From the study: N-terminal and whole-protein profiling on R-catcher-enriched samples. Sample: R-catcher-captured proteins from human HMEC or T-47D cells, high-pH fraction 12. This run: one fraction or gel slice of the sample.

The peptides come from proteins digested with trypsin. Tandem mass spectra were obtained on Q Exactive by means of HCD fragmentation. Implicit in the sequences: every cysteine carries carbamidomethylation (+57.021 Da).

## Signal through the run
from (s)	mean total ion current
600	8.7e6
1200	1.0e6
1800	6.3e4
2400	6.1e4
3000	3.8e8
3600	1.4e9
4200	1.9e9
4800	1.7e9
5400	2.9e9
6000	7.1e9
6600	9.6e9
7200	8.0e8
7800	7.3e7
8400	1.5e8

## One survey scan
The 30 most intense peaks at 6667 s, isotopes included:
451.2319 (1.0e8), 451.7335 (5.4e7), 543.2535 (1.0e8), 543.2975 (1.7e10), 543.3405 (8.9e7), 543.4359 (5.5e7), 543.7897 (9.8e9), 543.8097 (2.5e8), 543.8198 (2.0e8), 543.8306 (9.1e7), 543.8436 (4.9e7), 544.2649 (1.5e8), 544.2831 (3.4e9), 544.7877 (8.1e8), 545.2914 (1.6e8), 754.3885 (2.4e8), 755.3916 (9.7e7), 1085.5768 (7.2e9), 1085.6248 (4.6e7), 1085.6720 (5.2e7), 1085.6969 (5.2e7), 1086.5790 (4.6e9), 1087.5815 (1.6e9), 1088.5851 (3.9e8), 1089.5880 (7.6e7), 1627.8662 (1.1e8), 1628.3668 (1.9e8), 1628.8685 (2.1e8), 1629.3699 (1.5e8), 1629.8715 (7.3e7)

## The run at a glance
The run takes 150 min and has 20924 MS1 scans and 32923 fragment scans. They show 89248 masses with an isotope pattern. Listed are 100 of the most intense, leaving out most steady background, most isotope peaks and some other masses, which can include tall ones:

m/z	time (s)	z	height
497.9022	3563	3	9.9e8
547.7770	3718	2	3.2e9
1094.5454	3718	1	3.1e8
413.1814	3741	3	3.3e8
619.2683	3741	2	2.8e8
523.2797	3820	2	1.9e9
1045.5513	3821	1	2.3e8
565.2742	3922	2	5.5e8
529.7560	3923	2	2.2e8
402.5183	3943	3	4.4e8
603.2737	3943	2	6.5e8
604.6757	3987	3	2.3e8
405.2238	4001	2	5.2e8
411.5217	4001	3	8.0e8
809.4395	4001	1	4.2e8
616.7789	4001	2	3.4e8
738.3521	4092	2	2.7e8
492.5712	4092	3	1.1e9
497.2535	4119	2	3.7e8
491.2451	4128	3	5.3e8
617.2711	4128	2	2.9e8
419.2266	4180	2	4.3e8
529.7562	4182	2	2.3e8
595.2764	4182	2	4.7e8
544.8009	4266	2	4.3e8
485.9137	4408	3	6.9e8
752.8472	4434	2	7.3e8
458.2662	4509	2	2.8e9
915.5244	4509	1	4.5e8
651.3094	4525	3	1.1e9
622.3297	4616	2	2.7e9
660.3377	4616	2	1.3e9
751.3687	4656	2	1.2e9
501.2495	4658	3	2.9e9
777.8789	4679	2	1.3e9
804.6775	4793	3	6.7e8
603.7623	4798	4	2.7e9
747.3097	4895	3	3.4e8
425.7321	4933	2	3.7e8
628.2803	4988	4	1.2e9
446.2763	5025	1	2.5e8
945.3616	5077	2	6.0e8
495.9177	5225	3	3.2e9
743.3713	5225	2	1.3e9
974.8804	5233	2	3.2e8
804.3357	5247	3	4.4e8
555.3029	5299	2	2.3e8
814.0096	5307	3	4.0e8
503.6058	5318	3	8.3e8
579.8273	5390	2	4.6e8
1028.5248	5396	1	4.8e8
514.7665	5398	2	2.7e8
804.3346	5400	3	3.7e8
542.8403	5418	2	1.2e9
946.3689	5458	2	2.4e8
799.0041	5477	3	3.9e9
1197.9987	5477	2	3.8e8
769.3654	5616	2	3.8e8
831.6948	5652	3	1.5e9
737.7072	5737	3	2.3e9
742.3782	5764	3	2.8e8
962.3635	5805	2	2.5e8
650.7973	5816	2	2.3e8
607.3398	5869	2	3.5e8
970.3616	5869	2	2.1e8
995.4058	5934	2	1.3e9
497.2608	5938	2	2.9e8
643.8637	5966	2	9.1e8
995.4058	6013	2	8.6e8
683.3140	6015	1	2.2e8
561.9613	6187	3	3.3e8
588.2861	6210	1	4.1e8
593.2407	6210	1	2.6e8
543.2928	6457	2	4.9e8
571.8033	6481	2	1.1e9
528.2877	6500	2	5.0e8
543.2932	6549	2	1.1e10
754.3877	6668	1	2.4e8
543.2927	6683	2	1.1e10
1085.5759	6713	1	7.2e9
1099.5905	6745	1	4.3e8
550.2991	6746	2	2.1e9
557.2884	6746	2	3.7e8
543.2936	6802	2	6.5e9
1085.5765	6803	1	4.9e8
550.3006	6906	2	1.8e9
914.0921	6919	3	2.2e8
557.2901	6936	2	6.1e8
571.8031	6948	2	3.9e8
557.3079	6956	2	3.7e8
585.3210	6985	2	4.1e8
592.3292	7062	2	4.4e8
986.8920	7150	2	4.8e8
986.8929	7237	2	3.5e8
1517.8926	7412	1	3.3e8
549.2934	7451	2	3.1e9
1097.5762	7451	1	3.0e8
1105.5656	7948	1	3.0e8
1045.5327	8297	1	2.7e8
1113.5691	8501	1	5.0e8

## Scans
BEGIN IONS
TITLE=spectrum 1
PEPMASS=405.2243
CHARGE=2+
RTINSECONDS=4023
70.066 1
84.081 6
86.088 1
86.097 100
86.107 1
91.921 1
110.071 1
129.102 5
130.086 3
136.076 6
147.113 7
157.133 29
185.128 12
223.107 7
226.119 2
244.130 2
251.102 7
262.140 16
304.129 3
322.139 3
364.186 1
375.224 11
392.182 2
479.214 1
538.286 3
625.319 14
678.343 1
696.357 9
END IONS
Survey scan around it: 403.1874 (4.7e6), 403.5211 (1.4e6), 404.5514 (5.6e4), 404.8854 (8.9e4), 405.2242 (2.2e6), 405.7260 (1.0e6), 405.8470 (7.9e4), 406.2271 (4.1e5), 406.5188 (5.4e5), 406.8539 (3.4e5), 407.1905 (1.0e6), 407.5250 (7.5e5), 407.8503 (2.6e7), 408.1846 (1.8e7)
Plausible peptides:
#1 LASYLDK, firm, 99%
Peak annotations: 86.097 imm L/I, 157.133 a2, 262.140 y2, 625.319 y5, 185.128 b2, 375.224 y3, 696.357 y6, 147.113 y1, 251.102 SY internal, 223.107 SY-CO internal, 136.076 imm Y, 84.081 imm K-NH3, 129.102 y1-H2O, 130.086 y1-NH3, 304.129 ASY-H2O internal, 538.286 y4, 322.139 ASY internal, 244.130 y2-H2O, 392.182 YLD internal, 479.214 SYLD internal, 678.343 y6-H2O, 364.186 SYL internal

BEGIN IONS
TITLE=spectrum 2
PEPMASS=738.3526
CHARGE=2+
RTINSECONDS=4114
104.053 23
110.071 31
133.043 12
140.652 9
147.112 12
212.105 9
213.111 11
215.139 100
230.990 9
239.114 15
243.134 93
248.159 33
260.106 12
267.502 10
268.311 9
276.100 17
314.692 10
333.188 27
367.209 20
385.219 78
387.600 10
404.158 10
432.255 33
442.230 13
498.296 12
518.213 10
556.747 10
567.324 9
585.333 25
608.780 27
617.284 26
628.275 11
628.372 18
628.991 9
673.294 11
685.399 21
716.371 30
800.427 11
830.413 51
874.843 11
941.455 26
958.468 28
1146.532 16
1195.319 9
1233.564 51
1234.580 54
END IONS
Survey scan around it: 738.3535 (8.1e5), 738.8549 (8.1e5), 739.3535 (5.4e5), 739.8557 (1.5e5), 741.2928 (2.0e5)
Plausible peptides:
#1 LESGMQNMSIHTK, firm, 99%
Peak annotations: 215.139 a2, 243.134 b2, 385.219 y3, 830.413 y7, 1233.564 y11, 248.159 y2, 110.071 imm H, 716.371 y6, 958.468 y8, 608.780 y11-NH3(2+), 617.284 y11(2+), 941.455 y8-NH3, 585.333 y5, 104.053 imm M, 367.209 y3-H2O, 276.100 SGM internal, 1146.532 y10, 239.114 HT internal, 498.296 y4, 147.112 y1, 260.106 MQ internal, 673.294 y12-NH3(2+), 628.275 b6-H2O, 404.158 SGMQ internal, 567.324 y5-H2O

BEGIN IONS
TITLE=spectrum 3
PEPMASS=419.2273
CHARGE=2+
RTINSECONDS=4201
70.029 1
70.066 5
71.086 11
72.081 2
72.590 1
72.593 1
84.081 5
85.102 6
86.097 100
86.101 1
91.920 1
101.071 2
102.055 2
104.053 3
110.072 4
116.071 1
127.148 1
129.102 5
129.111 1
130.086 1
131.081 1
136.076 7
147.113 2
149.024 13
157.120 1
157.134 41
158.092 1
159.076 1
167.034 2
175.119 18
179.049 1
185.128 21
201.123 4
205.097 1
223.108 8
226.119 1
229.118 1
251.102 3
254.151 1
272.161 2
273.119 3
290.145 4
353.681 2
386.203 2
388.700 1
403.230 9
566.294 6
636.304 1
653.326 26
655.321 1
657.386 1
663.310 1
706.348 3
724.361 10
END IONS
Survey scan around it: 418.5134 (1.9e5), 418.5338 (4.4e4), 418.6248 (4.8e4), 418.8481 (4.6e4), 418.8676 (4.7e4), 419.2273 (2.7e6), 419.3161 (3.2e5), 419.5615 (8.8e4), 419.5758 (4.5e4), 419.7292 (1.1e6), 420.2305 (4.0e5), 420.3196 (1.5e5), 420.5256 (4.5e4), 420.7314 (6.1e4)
Plausible peptides:
#1 LASYLDR, firm, 99%
Peak annotations: 86.097 imm L/I, 157.134 a2, 653.326 y5, 185.128 b2, 175.119 y1, 724.361 y6, 403.230 y3, 223.108 SY-CO internal, 136.076 imm Y, 566.294 y4, 290.145 y2, 201.123 LD-CO internal, 251.102 SY internal, 706.348 y6-H2O, 273.119 y2-NH3, 386.203 y3-NH3, 272.161 b3, 353.681 y6-H2O(2+), 254.151 b3-H2O, 158.092 y1-NH3, 636.304 y5-NH3, 159.076 AS internal, 229.118 LD internal, 131.081 AS-CO internal

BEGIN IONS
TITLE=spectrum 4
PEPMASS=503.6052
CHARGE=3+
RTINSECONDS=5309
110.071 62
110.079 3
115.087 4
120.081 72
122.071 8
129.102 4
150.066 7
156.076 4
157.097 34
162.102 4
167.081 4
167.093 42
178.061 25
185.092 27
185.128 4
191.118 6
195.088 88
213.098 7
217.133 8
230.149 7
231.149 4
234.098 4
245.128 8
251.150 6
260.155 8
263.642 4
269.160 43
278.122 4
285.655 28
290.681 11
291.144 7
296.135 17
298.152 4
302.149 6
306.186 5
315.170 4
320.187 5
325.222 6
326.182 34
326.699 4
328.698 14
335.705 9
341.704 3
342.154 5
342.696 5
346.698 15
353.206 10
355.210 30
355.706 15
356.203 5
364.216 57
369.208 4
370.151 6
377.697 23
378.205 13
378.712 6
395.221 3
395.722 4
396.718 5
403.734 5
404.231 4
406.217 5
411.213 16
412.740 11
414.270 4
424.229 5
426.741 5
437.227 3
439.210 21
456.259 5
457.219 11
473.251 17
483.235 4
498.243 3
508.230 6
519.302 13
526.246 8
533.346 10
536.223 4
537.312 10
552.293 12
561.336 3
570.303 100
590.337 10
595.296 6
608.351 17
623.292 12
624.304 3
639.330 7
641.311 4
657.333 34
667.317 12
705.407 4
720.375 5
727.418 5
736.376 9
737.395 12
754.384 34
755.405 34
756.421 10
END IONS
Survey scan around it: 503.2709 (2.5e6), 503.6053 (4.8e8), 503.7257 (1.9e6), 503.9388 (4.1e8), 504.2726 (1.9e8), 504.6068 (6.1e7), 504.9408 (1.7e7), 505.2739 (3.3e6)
Plausible peptides:
#1 GHTKLAFPSPFGHL, firm, 99%
Peak annotations: 570.303 y5, 195.088 b2, 120.081 imm F, 110.071 imm H, 269.160 y2, 167.093 a2, 754.384 y7, 657.333 y6, 326.182 y3, 157.097 PS-CO internal, 285.655 y5(2+), 185.092 PS internal, 377.697 y7(2+), 439.210 PFGH internal, 473.251 y4, 296.135 b3, 608.351 b6, 519.302 b5-H2O, 623.292 PSPFGH internal, 537.312 b5, 590.337 b6-H2O, 736.376 y7-H2O, 245.128 FP internal, 260.155 b5-H2O(2+), 217.133 FP-CO internal, 230.149 TK internal, 639.330 y6-H2O, 251.150 y2-H2O, 302.149 PFG internal, 342.154 FGH internal, 424.229 b4, 426.741 b8(2+), 406.217 b4-H2O, 414.270 TKLA internal, 185.128 LA internal, 369.208 b7-H2O(2+), 167.081 PS-H2O internal, 278.122 b3-H2O

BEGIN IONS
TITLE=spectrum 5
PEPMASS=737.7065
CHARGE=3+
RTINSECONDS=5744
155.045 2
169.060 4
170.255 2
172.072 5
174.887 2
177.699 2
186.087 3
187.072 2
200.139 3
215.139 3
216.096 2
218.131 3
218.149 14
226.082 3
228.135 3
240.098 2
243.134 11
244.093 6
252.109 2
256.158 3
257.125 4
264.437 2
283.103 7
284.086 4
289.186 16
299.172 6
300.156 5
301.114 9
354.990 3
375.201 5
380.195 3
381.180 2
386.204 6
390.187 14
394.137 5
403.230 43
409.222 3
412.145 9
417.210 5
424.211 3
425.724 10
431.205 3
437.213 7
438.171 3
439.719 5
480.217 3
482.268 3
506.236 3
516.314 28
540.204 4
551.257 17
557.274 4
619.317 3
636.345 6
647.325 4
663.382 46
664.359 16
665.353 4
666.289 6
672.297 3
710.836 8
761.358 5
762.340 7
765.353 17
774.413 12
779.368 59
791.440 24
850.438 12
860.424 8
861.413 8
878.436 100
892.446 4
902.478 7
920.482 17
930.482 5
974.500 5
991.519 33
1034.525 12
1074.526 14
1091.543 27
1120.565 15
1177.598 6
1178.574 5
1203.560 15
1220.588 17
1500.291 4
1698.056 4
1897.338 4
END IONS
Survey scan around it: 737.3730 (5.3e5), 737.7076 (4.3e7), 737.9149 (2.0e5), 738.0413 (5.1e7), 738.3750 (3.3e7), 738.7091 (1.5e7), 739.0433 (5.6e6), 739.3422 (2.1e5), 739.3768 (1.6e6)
Plausible peptides:
#1 LGEHNIDVLEGNEQFINAAK, firm, 99%
Peak annotations: 878.436 b8, 779.368 b7, 663.382 y6, 403.230 y4, 991.519 b9, 516.314 y5, 1091.543 y10, 791.440 y7, 1220.588 y11, 920.482 y8, 551.257 b5, 289.186 y3, 1203.560 y11-NH3, 1120.565 b10, 390.187 b7(2+), 218.149 y2, 1074.526 y10-NH3, 850.438 a8, 1034.525 y9, 774.413 y7-NH3, 243.134 LE internal, 301.114 EGN internal, 861.413 b8-NH3, 710.836 b13(2+), 860.424 b8-H2O, 437.213 b4, 762.340 b7-NH3, 902.478 y8-H2O, 283.103 EGN-H2O internal, 386.204 y4-NH3, 299.172 INA internal, 244.093 NE internal, 761.358 b7-H2O, 375.201 FIN internal, 439.719 b8(2+), 974.500 b9-NH3, 300.156 b3, 172.072 GN internal, 169.060 GE-H2O internal, 257.125 NAA internal, 226.082 NE-H2O internal, 438.171 GEHN internal, 228.135 NI internal, 480.217 HNID internal, 215.139 LE-CO internal, 409.222 a4, 200.139 y2-H2O, 431.205 b8-NH3(2+), 186.087 NA internal, 252.109 HN internal, 216.096 NE-CO internal, 381.180 b7-H2O(2+), 187.072 GE internal

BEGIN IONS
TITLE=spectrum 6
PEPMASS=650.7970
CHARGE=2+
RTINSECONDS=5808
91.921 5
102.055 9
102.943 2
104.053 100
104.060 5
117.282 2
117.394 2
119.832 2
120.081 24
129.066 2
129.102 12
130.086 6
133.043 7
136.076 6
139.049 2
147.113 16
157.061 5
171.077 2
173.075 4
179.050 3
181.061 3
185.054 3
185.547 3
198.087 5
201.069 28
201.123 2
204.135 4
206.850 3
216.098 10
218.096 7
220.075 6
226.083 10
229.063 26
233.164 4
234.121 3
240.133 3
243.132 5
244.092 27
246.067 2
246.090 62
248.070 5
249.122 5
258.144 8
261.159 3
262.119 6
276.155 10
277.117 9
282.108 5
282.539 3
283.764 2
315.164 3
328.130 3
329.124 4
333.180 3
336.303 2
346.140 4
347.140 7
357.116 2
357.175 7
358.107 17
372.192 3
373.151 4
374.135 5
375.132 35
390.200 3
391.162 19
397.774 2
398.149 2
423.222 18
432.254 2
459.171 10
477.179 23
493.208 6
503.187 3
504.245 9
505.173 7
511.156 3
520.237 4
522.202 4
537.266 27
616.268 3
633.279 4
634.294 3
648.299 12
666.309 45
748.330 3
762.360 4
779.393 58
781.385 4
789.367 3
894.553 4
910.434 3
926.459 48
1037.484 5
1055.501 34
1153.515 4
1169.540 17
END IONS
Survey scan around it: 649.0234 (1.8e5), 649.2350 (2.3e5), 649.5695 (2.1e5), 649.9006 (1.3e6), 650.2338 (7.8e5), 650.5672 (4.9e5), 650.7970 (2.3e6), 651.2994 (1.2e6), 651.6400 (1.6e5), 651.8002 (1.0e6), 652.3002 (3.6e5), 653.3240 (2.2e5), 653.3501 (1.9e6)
Plausible peptides:
#1 MNEFLENFEK, firm, 99%
Peak annotations: 104.053 imm M, 246.090 b2, 779.393 y6, 926.459 y7, 666.309 y5, 375.132 b3, 1055.501 y8, 537.266 y4, 244.092 NE internal, 229.063 b2-NH3, 120.081 imm F, 391.162 NEF internal, 423.222 y3, 358.107 b3-NH3, 1169.540 y9, 147.113 y1, 648.299 y5-H2O, 129.102 y1-H2O, 226.083 NE-H2O internal, 216.098 NE-CO internal, 276.155 y2, 102.055 imm E, 504.245 NEFL internal, 277.117 EF internal, 258.144 y2-H2O, 505.173 b4-NH3, 218.096 a2, 357.175 LEN internal, 347.140 a3, 130.086 y1-NH3, 262.119 NF internal, 249.122 EF-CO internal, 1037.484 y8-H2O, 243.132 LE internal, 762.360 y6-NH3, 520.237 y4-NH3, 522.202 b4, 233.164 FL-CO internal, 373.151 NEF-H2O internal, 390.200 y6(2+), 261.159 FL internal, 234.121 NF-CO internal

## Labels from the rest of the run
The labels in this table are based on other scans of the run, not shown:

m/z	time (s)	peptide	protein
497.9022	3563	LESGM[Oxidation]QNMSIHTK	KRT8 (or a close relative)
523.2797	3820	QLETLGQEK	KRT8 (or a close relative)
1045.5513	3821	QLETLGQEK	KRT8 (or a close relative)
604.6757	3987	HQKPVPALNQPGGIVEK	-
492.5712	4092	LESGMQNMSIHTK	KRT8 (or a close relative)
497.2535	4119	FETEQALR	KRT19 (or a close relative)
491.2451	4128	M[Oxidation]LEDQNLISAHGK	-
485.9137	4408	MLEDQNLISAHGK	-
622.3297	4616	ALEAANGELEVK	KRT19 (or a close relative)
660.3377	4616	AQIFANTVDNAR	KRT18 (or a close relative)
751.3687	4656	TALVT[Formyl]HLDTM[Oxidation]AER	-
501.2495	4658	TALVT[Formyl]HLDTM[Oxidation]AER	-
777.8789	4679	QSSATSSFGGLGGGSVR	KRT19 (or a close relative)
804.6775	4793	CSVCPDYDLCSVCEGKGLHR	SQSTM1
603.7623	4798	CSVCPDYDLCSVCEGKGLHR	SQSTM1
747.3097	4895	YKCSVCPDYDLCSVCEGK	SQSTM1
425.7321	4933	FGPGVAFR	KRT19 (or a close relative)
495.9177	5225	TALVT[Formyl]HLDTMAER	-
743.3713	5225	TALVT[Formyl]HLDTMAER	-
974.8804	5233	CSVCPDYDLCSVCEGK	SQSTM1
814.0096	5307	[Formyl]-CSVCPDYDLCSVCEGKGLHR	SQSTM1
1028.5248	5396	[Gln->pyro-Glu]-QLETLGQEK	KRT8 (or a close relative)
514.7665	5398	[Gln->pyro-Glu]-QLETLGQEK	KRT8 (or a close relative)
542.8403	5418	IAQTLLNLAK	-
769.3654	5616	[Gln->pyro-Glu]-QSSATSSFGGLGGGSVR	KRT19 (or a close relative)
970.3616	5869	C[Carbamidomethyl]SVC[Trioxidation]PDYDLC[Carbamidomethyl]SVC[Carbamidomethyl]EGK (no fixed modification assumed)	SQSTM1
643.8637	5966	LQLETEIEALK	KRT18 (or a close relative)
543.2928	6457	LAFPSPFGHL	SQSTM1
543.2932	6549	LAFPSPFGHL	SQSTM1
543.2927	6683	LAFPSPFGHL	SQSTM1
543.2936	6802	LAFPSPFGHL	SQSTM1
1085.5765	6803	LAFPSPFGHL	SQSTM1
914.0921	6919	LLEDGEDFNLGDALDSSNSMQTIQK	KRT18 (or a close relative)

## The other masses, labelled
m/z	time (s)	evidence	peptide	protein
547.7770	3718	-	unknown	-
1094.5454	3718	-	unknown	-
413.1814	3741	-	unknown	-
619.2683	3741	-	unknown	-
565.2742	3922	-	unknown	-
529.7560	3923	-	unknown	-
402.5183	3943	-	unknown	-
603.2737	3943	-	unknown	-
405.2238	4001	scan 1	LASYLDK	KRT19 (or a close relative)
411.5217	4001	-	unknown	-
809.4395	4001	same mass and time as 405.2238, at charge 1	LASYLDK	KRT19 (or a close relative)
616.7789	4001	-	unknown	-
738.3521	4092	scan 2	LESGMQNMSIHTK	KRT8 (or a close relative)
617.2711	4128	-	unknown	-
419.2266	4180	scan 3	LASYLDR	KRT18 (or a close relative)
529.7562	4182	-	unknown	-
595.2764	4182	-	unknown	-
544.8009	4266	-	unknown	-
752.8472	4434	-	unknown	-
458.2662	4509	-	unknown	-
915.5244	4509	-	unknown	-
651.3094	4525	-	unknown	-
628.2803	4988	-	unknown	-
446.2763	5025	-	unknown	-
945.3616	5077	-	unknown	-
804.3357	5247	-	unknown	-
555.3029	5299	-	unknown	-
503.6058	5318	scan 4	GHTKLAFPSPFGHL	SQSTM1
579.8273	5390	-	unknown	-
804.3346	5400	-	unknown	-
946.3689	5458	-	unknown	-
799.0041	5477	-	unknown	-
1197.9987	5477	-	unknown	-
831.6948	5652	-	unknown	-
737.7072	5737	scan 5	LGEHNIDVLEGNEQFINAAK	Trypsin (P00761) of Sus scrofa, a contaminant
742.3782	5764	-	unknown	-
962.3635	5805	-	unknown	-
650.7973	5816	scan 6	MNEFLENFEK	NIPSNAP3A
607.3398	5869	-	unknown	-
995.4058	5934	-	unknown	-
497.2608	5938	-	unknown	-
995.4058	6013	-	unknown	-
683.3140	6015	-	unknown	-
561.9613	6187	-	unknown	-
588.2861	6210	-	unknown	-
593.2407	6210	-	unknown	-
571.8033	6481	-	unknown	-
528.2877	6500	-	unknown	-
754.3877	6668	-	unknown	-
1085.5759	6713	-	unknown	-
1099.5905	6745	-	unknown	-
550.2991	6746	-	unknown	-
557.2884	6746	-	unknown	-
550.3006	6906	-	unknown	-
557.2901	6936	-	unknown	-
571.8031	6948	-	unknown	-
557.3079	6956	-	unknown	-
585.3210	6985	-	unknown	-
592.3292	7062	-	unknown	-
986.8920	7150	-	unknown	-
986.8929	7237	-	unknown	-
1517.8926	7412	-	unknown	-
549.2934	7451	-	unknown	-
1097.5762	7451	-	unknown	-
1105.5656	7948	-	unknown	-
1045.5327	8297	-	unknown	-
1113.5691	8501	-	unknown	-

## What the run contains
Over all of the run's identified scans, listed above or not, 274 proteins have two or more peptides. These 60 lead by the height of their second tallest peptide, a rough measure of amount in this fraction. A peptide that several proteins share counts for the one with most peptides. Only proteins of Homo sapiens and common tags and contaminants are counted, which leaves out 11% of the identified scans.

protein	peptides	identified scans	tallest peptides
Sequestosome-1 (SQSTM1, Q13501)	26	177	1.1e10 2.7e9 8.3e8
Keratin, type I cytoskeletal 19 (KRT19, P08727)	29	68	2.7e9 1.3e9 5.2e8
Keratin, type II cytoskeletal 8 (KRT8, P05787)	35	134	1.9e9 1.1e9 2.2e8
Keratin, type I cytoskeletal 18 (KRT18, P05783)	23	59	1.3e9 9.1e8 4.3e8
Streptavidin (P22629, Streptomyces avidinii), a common contaminant	6	14	1.7e8 6.2e7 7.7e6
Trypsin (P00761, Sus scrofa), a common contaminant	8	25	2.3e9 5.1e7 1.6e7
Tubulin beta-4B chain (TUBB4B, P68371)	8	18	7.3e7 4.7e7 9.3e6
Heat shock 70 kDa protein 1A (HSPA1A, P0DMV8)	7	12	5.6e7 4.4e7 1.1e7
Protein-L-isoaspartate(D-aspartate) O-methyltransferase (PCMT1, P22061)	3	7	3.4e7 2.9e7 5.5e6
Anterior gradient protein 2 homolog (AGR2, O95994)	15	26	3.3e7 2.8e7 2.6e7
Keratin, type I cytoskeletal 10 (KRT10, P13645), a common contaminant	3	3	6.2e7 2.8e7 1.1e6
Short/branched chain specific acyl-CoA dehydrogenase, mitochondrial (ACADSB, P45954)	4	5	4.3e7 2.4e7 3.0e6
Peroxiredoxin-4 (PRDX4, Q13162)	6	11	1.2e8 2.3e7 2.2e7
Keratin, type I cytoskeletal 9 (KRT9, P35527), a common contaminant	4	7	7.9e7 2.0e7 1.6e7
Peroxiredoxin-1 (PRDX1, Q06830)	2	2	2.2e7 2.0e7
Acetyl-CoA carboxylase 1 (ACACA, Q13085)	15	22	2.1e7 1.7e7 1.1e7
Delta-1-pyrroline-5-carboxylate dehydrogenase, mitochondrial (ALDH4A1, P30038)	5	8	3.9e7 1.6e7 3.0e6
Tubulin alpha-1A chain (TUBA1A, Q71U36) (or a close relative)	5	9	1.6e8 1.5e7 2.8e6
Heat shock cognate 71 kDa protein (HSPA8, P11142)	13	18	5.4e7 1.3e7 5.0e6
Small ribosomal subunit protein mS23 (MRPS23, Q9Y3D9)	3	4	5.0e7 1.3e7 9.4e6
Endoplasmic reticulum chaperone BiP (HSPA5, P11021)	6	10	1.7e7 1.2e7 4.3e6
Pyruvate kinase PKM (PKM, P14618)	3	4	1.4e7 9.9e6 3.2e6
Large ribosomal subunit protein mL37 (MRPL37, Q9BZE1)	5	6	1.1e7 8.5e6 4.8e6
Methylcrotonoyl-CoA carboxylase subunit alpha, mitochondrial (MCCC1, Q96RQ3)	6	10	3.0e7 8.4e6 3.2e6
Serine/threonine-protein phosphatase PP1-alpha catalytic subunit (PPP1CA, P62136)	3	5	8.6e6 8.0e6 3.6e6
Serine/threonine-protein phosphatase PGAM5, mitochondrial (PGAM5, Q96HS1)	3	3	5.4e7 7.8e6 1.8e5
Methylcrotonoyl-CoA carboxylase beta chain, mitochondrial (MCCC2, Q9HCC0)	7	11	1.1e7 7.1e6 8.4e5
Large ribosomal subunit protein mL38 (MRPL38, Q96DV4)	5	8	9.3e6 7.0e6 4.0e6
Heterogeneous nuclear ribonucleoprotein M (HNRNPM, P52272)	4	7	2.3e7 6.8e6 3.2e6
Peptidyl-prolyl cis-trans isomerase FKBP10 (FKBP10, Q96AY3)	3	5	7.1e6 6.3e6 3.6e6
Protein phosphatase 1 regulatory subunit 12A (PPP1R12A, O14974)	3	3	1.8e7 6.3e6 3.1e5
Heterogeneous nuclear ribonucleoprotein L (HNRNPL, P14866)	3	6	1.1e7 6.2e6 1.1e6
Very long-chain specific acyl-CoA dehydrogenase, mitochondrial (ACADVL, P49748)	2	2	7.7e6 6.1e6
Heat shock 70 kDa protein 6 (HSPA6, P17066)	4	7	3.4e7 6.0e6 4.4e6
Neuroblast differentiation-associated protein AHNAK (AHNAK, Q09666)	15	15	7.8e6 5.8e6 3.4e6
Small ribosomal subunit protein uS13 (RPS18, P62269)	2	2	8.7e6 5.8e6
Proteasome subunit beta type-1 (PSMB1, P20618)	3	4	7.6e6 5.6e6 3.7e6
ATP-dependent (S)-NAD(P)H-hydrate dehydratase (NAXD, Q8IW45)	3	7	1.0e7 5.5e6 5.8e5
Alpha-aminoadipic semialdehyde dehydrogenase (ALDH7A1, P49419)	3	6	2.2e7 5.5e6 2.5e6
Heat shock protein HSP 90-alpha (HSP90AA1, P07900)	4	6	5.6e7 5.4e6 3.5e6
Pyruvate carboxylase, mitochondrial (PC, P11498)	4	5	1.7e7 5.1e6 3.5e6
Small ribosomal subunit protein RACK1 (RACK1, P63244)	3	3	5.9e6 4.7e6 8.3e5
Desmoplakin (DSP, P15924)	4	7	5.0e6 4.6e6 3.6e6
Heterogeneous nuclear ribonucleoprotein K (HNRNPK, P61978)	2	2	5.0e6 4.6e6
Isoform 2 of Tropomyosin alpha-3 chain (TPM3, P06753-2) (or a close relative)	3	3	4.8e6 4.5e6 9.5e5
Ferrochelatase, mitochondrial (FECH, P22830)	4	5	6.0e6 4.4e6 1.5e6
Heterogeneous nuclear ribonucleoprotein H (HNRNPH1, P31943) (or a close relative)	2	3	6.8e6 4.4e6
RCC1-like G exchanging factor-like protein (RCC1L, Q96I51)	4	5	6.1e6 4.2e6 1.8e6
RuvB-like 1 (RUVBL1, Q9Y265)	5	7	7.9e6 4.1e6 1.0e6
182 kDa tankyrase-1-binding protein (TNKS1BP1, Q9C0C2)	4	4	5.1e6 4.1e6 8.5e5
Protein SET (SET, Q01105)	6	7	8.5e7 3.9e6 1.7e6
Annexin A7 (ANXA7, P20073)	3	5	8.3e6 3.9e6 2.3e6
Thioredoxin domain-containing protein 5 (TXNDC5, Q8NBS9)	3	3	1.3e7 3.9e6 2.6e6
Septin-7 (SEPTIN7, Q16181)	2	2	6.6e6 3.9e6
Annexin A2 (ANXA2, P07355)	2	2	5.9e6 3.7e6
2-oxoadipate dehydrogenase complex component E1 (DHTKD1, Q96HY7)	5	5	5.2e6 3.6e6 1.0e6
Protein disulfide-isomerase (P4HB, P07237)	4	6	3.5e6 3.5e6 2.7e6
26S proteasome non-ATPase regulatory subunit 2 (PSMD2, Q13200)	8	9	7.1e6 3.3e6 2.7e6
Septin-9 (SEPTIN9, Q9UHD8)	2	3	1.1e7 3.3e6
Elongation factor 2 (EEF2, P13639)	5	6	4.0e6 3.2e6 2.5e6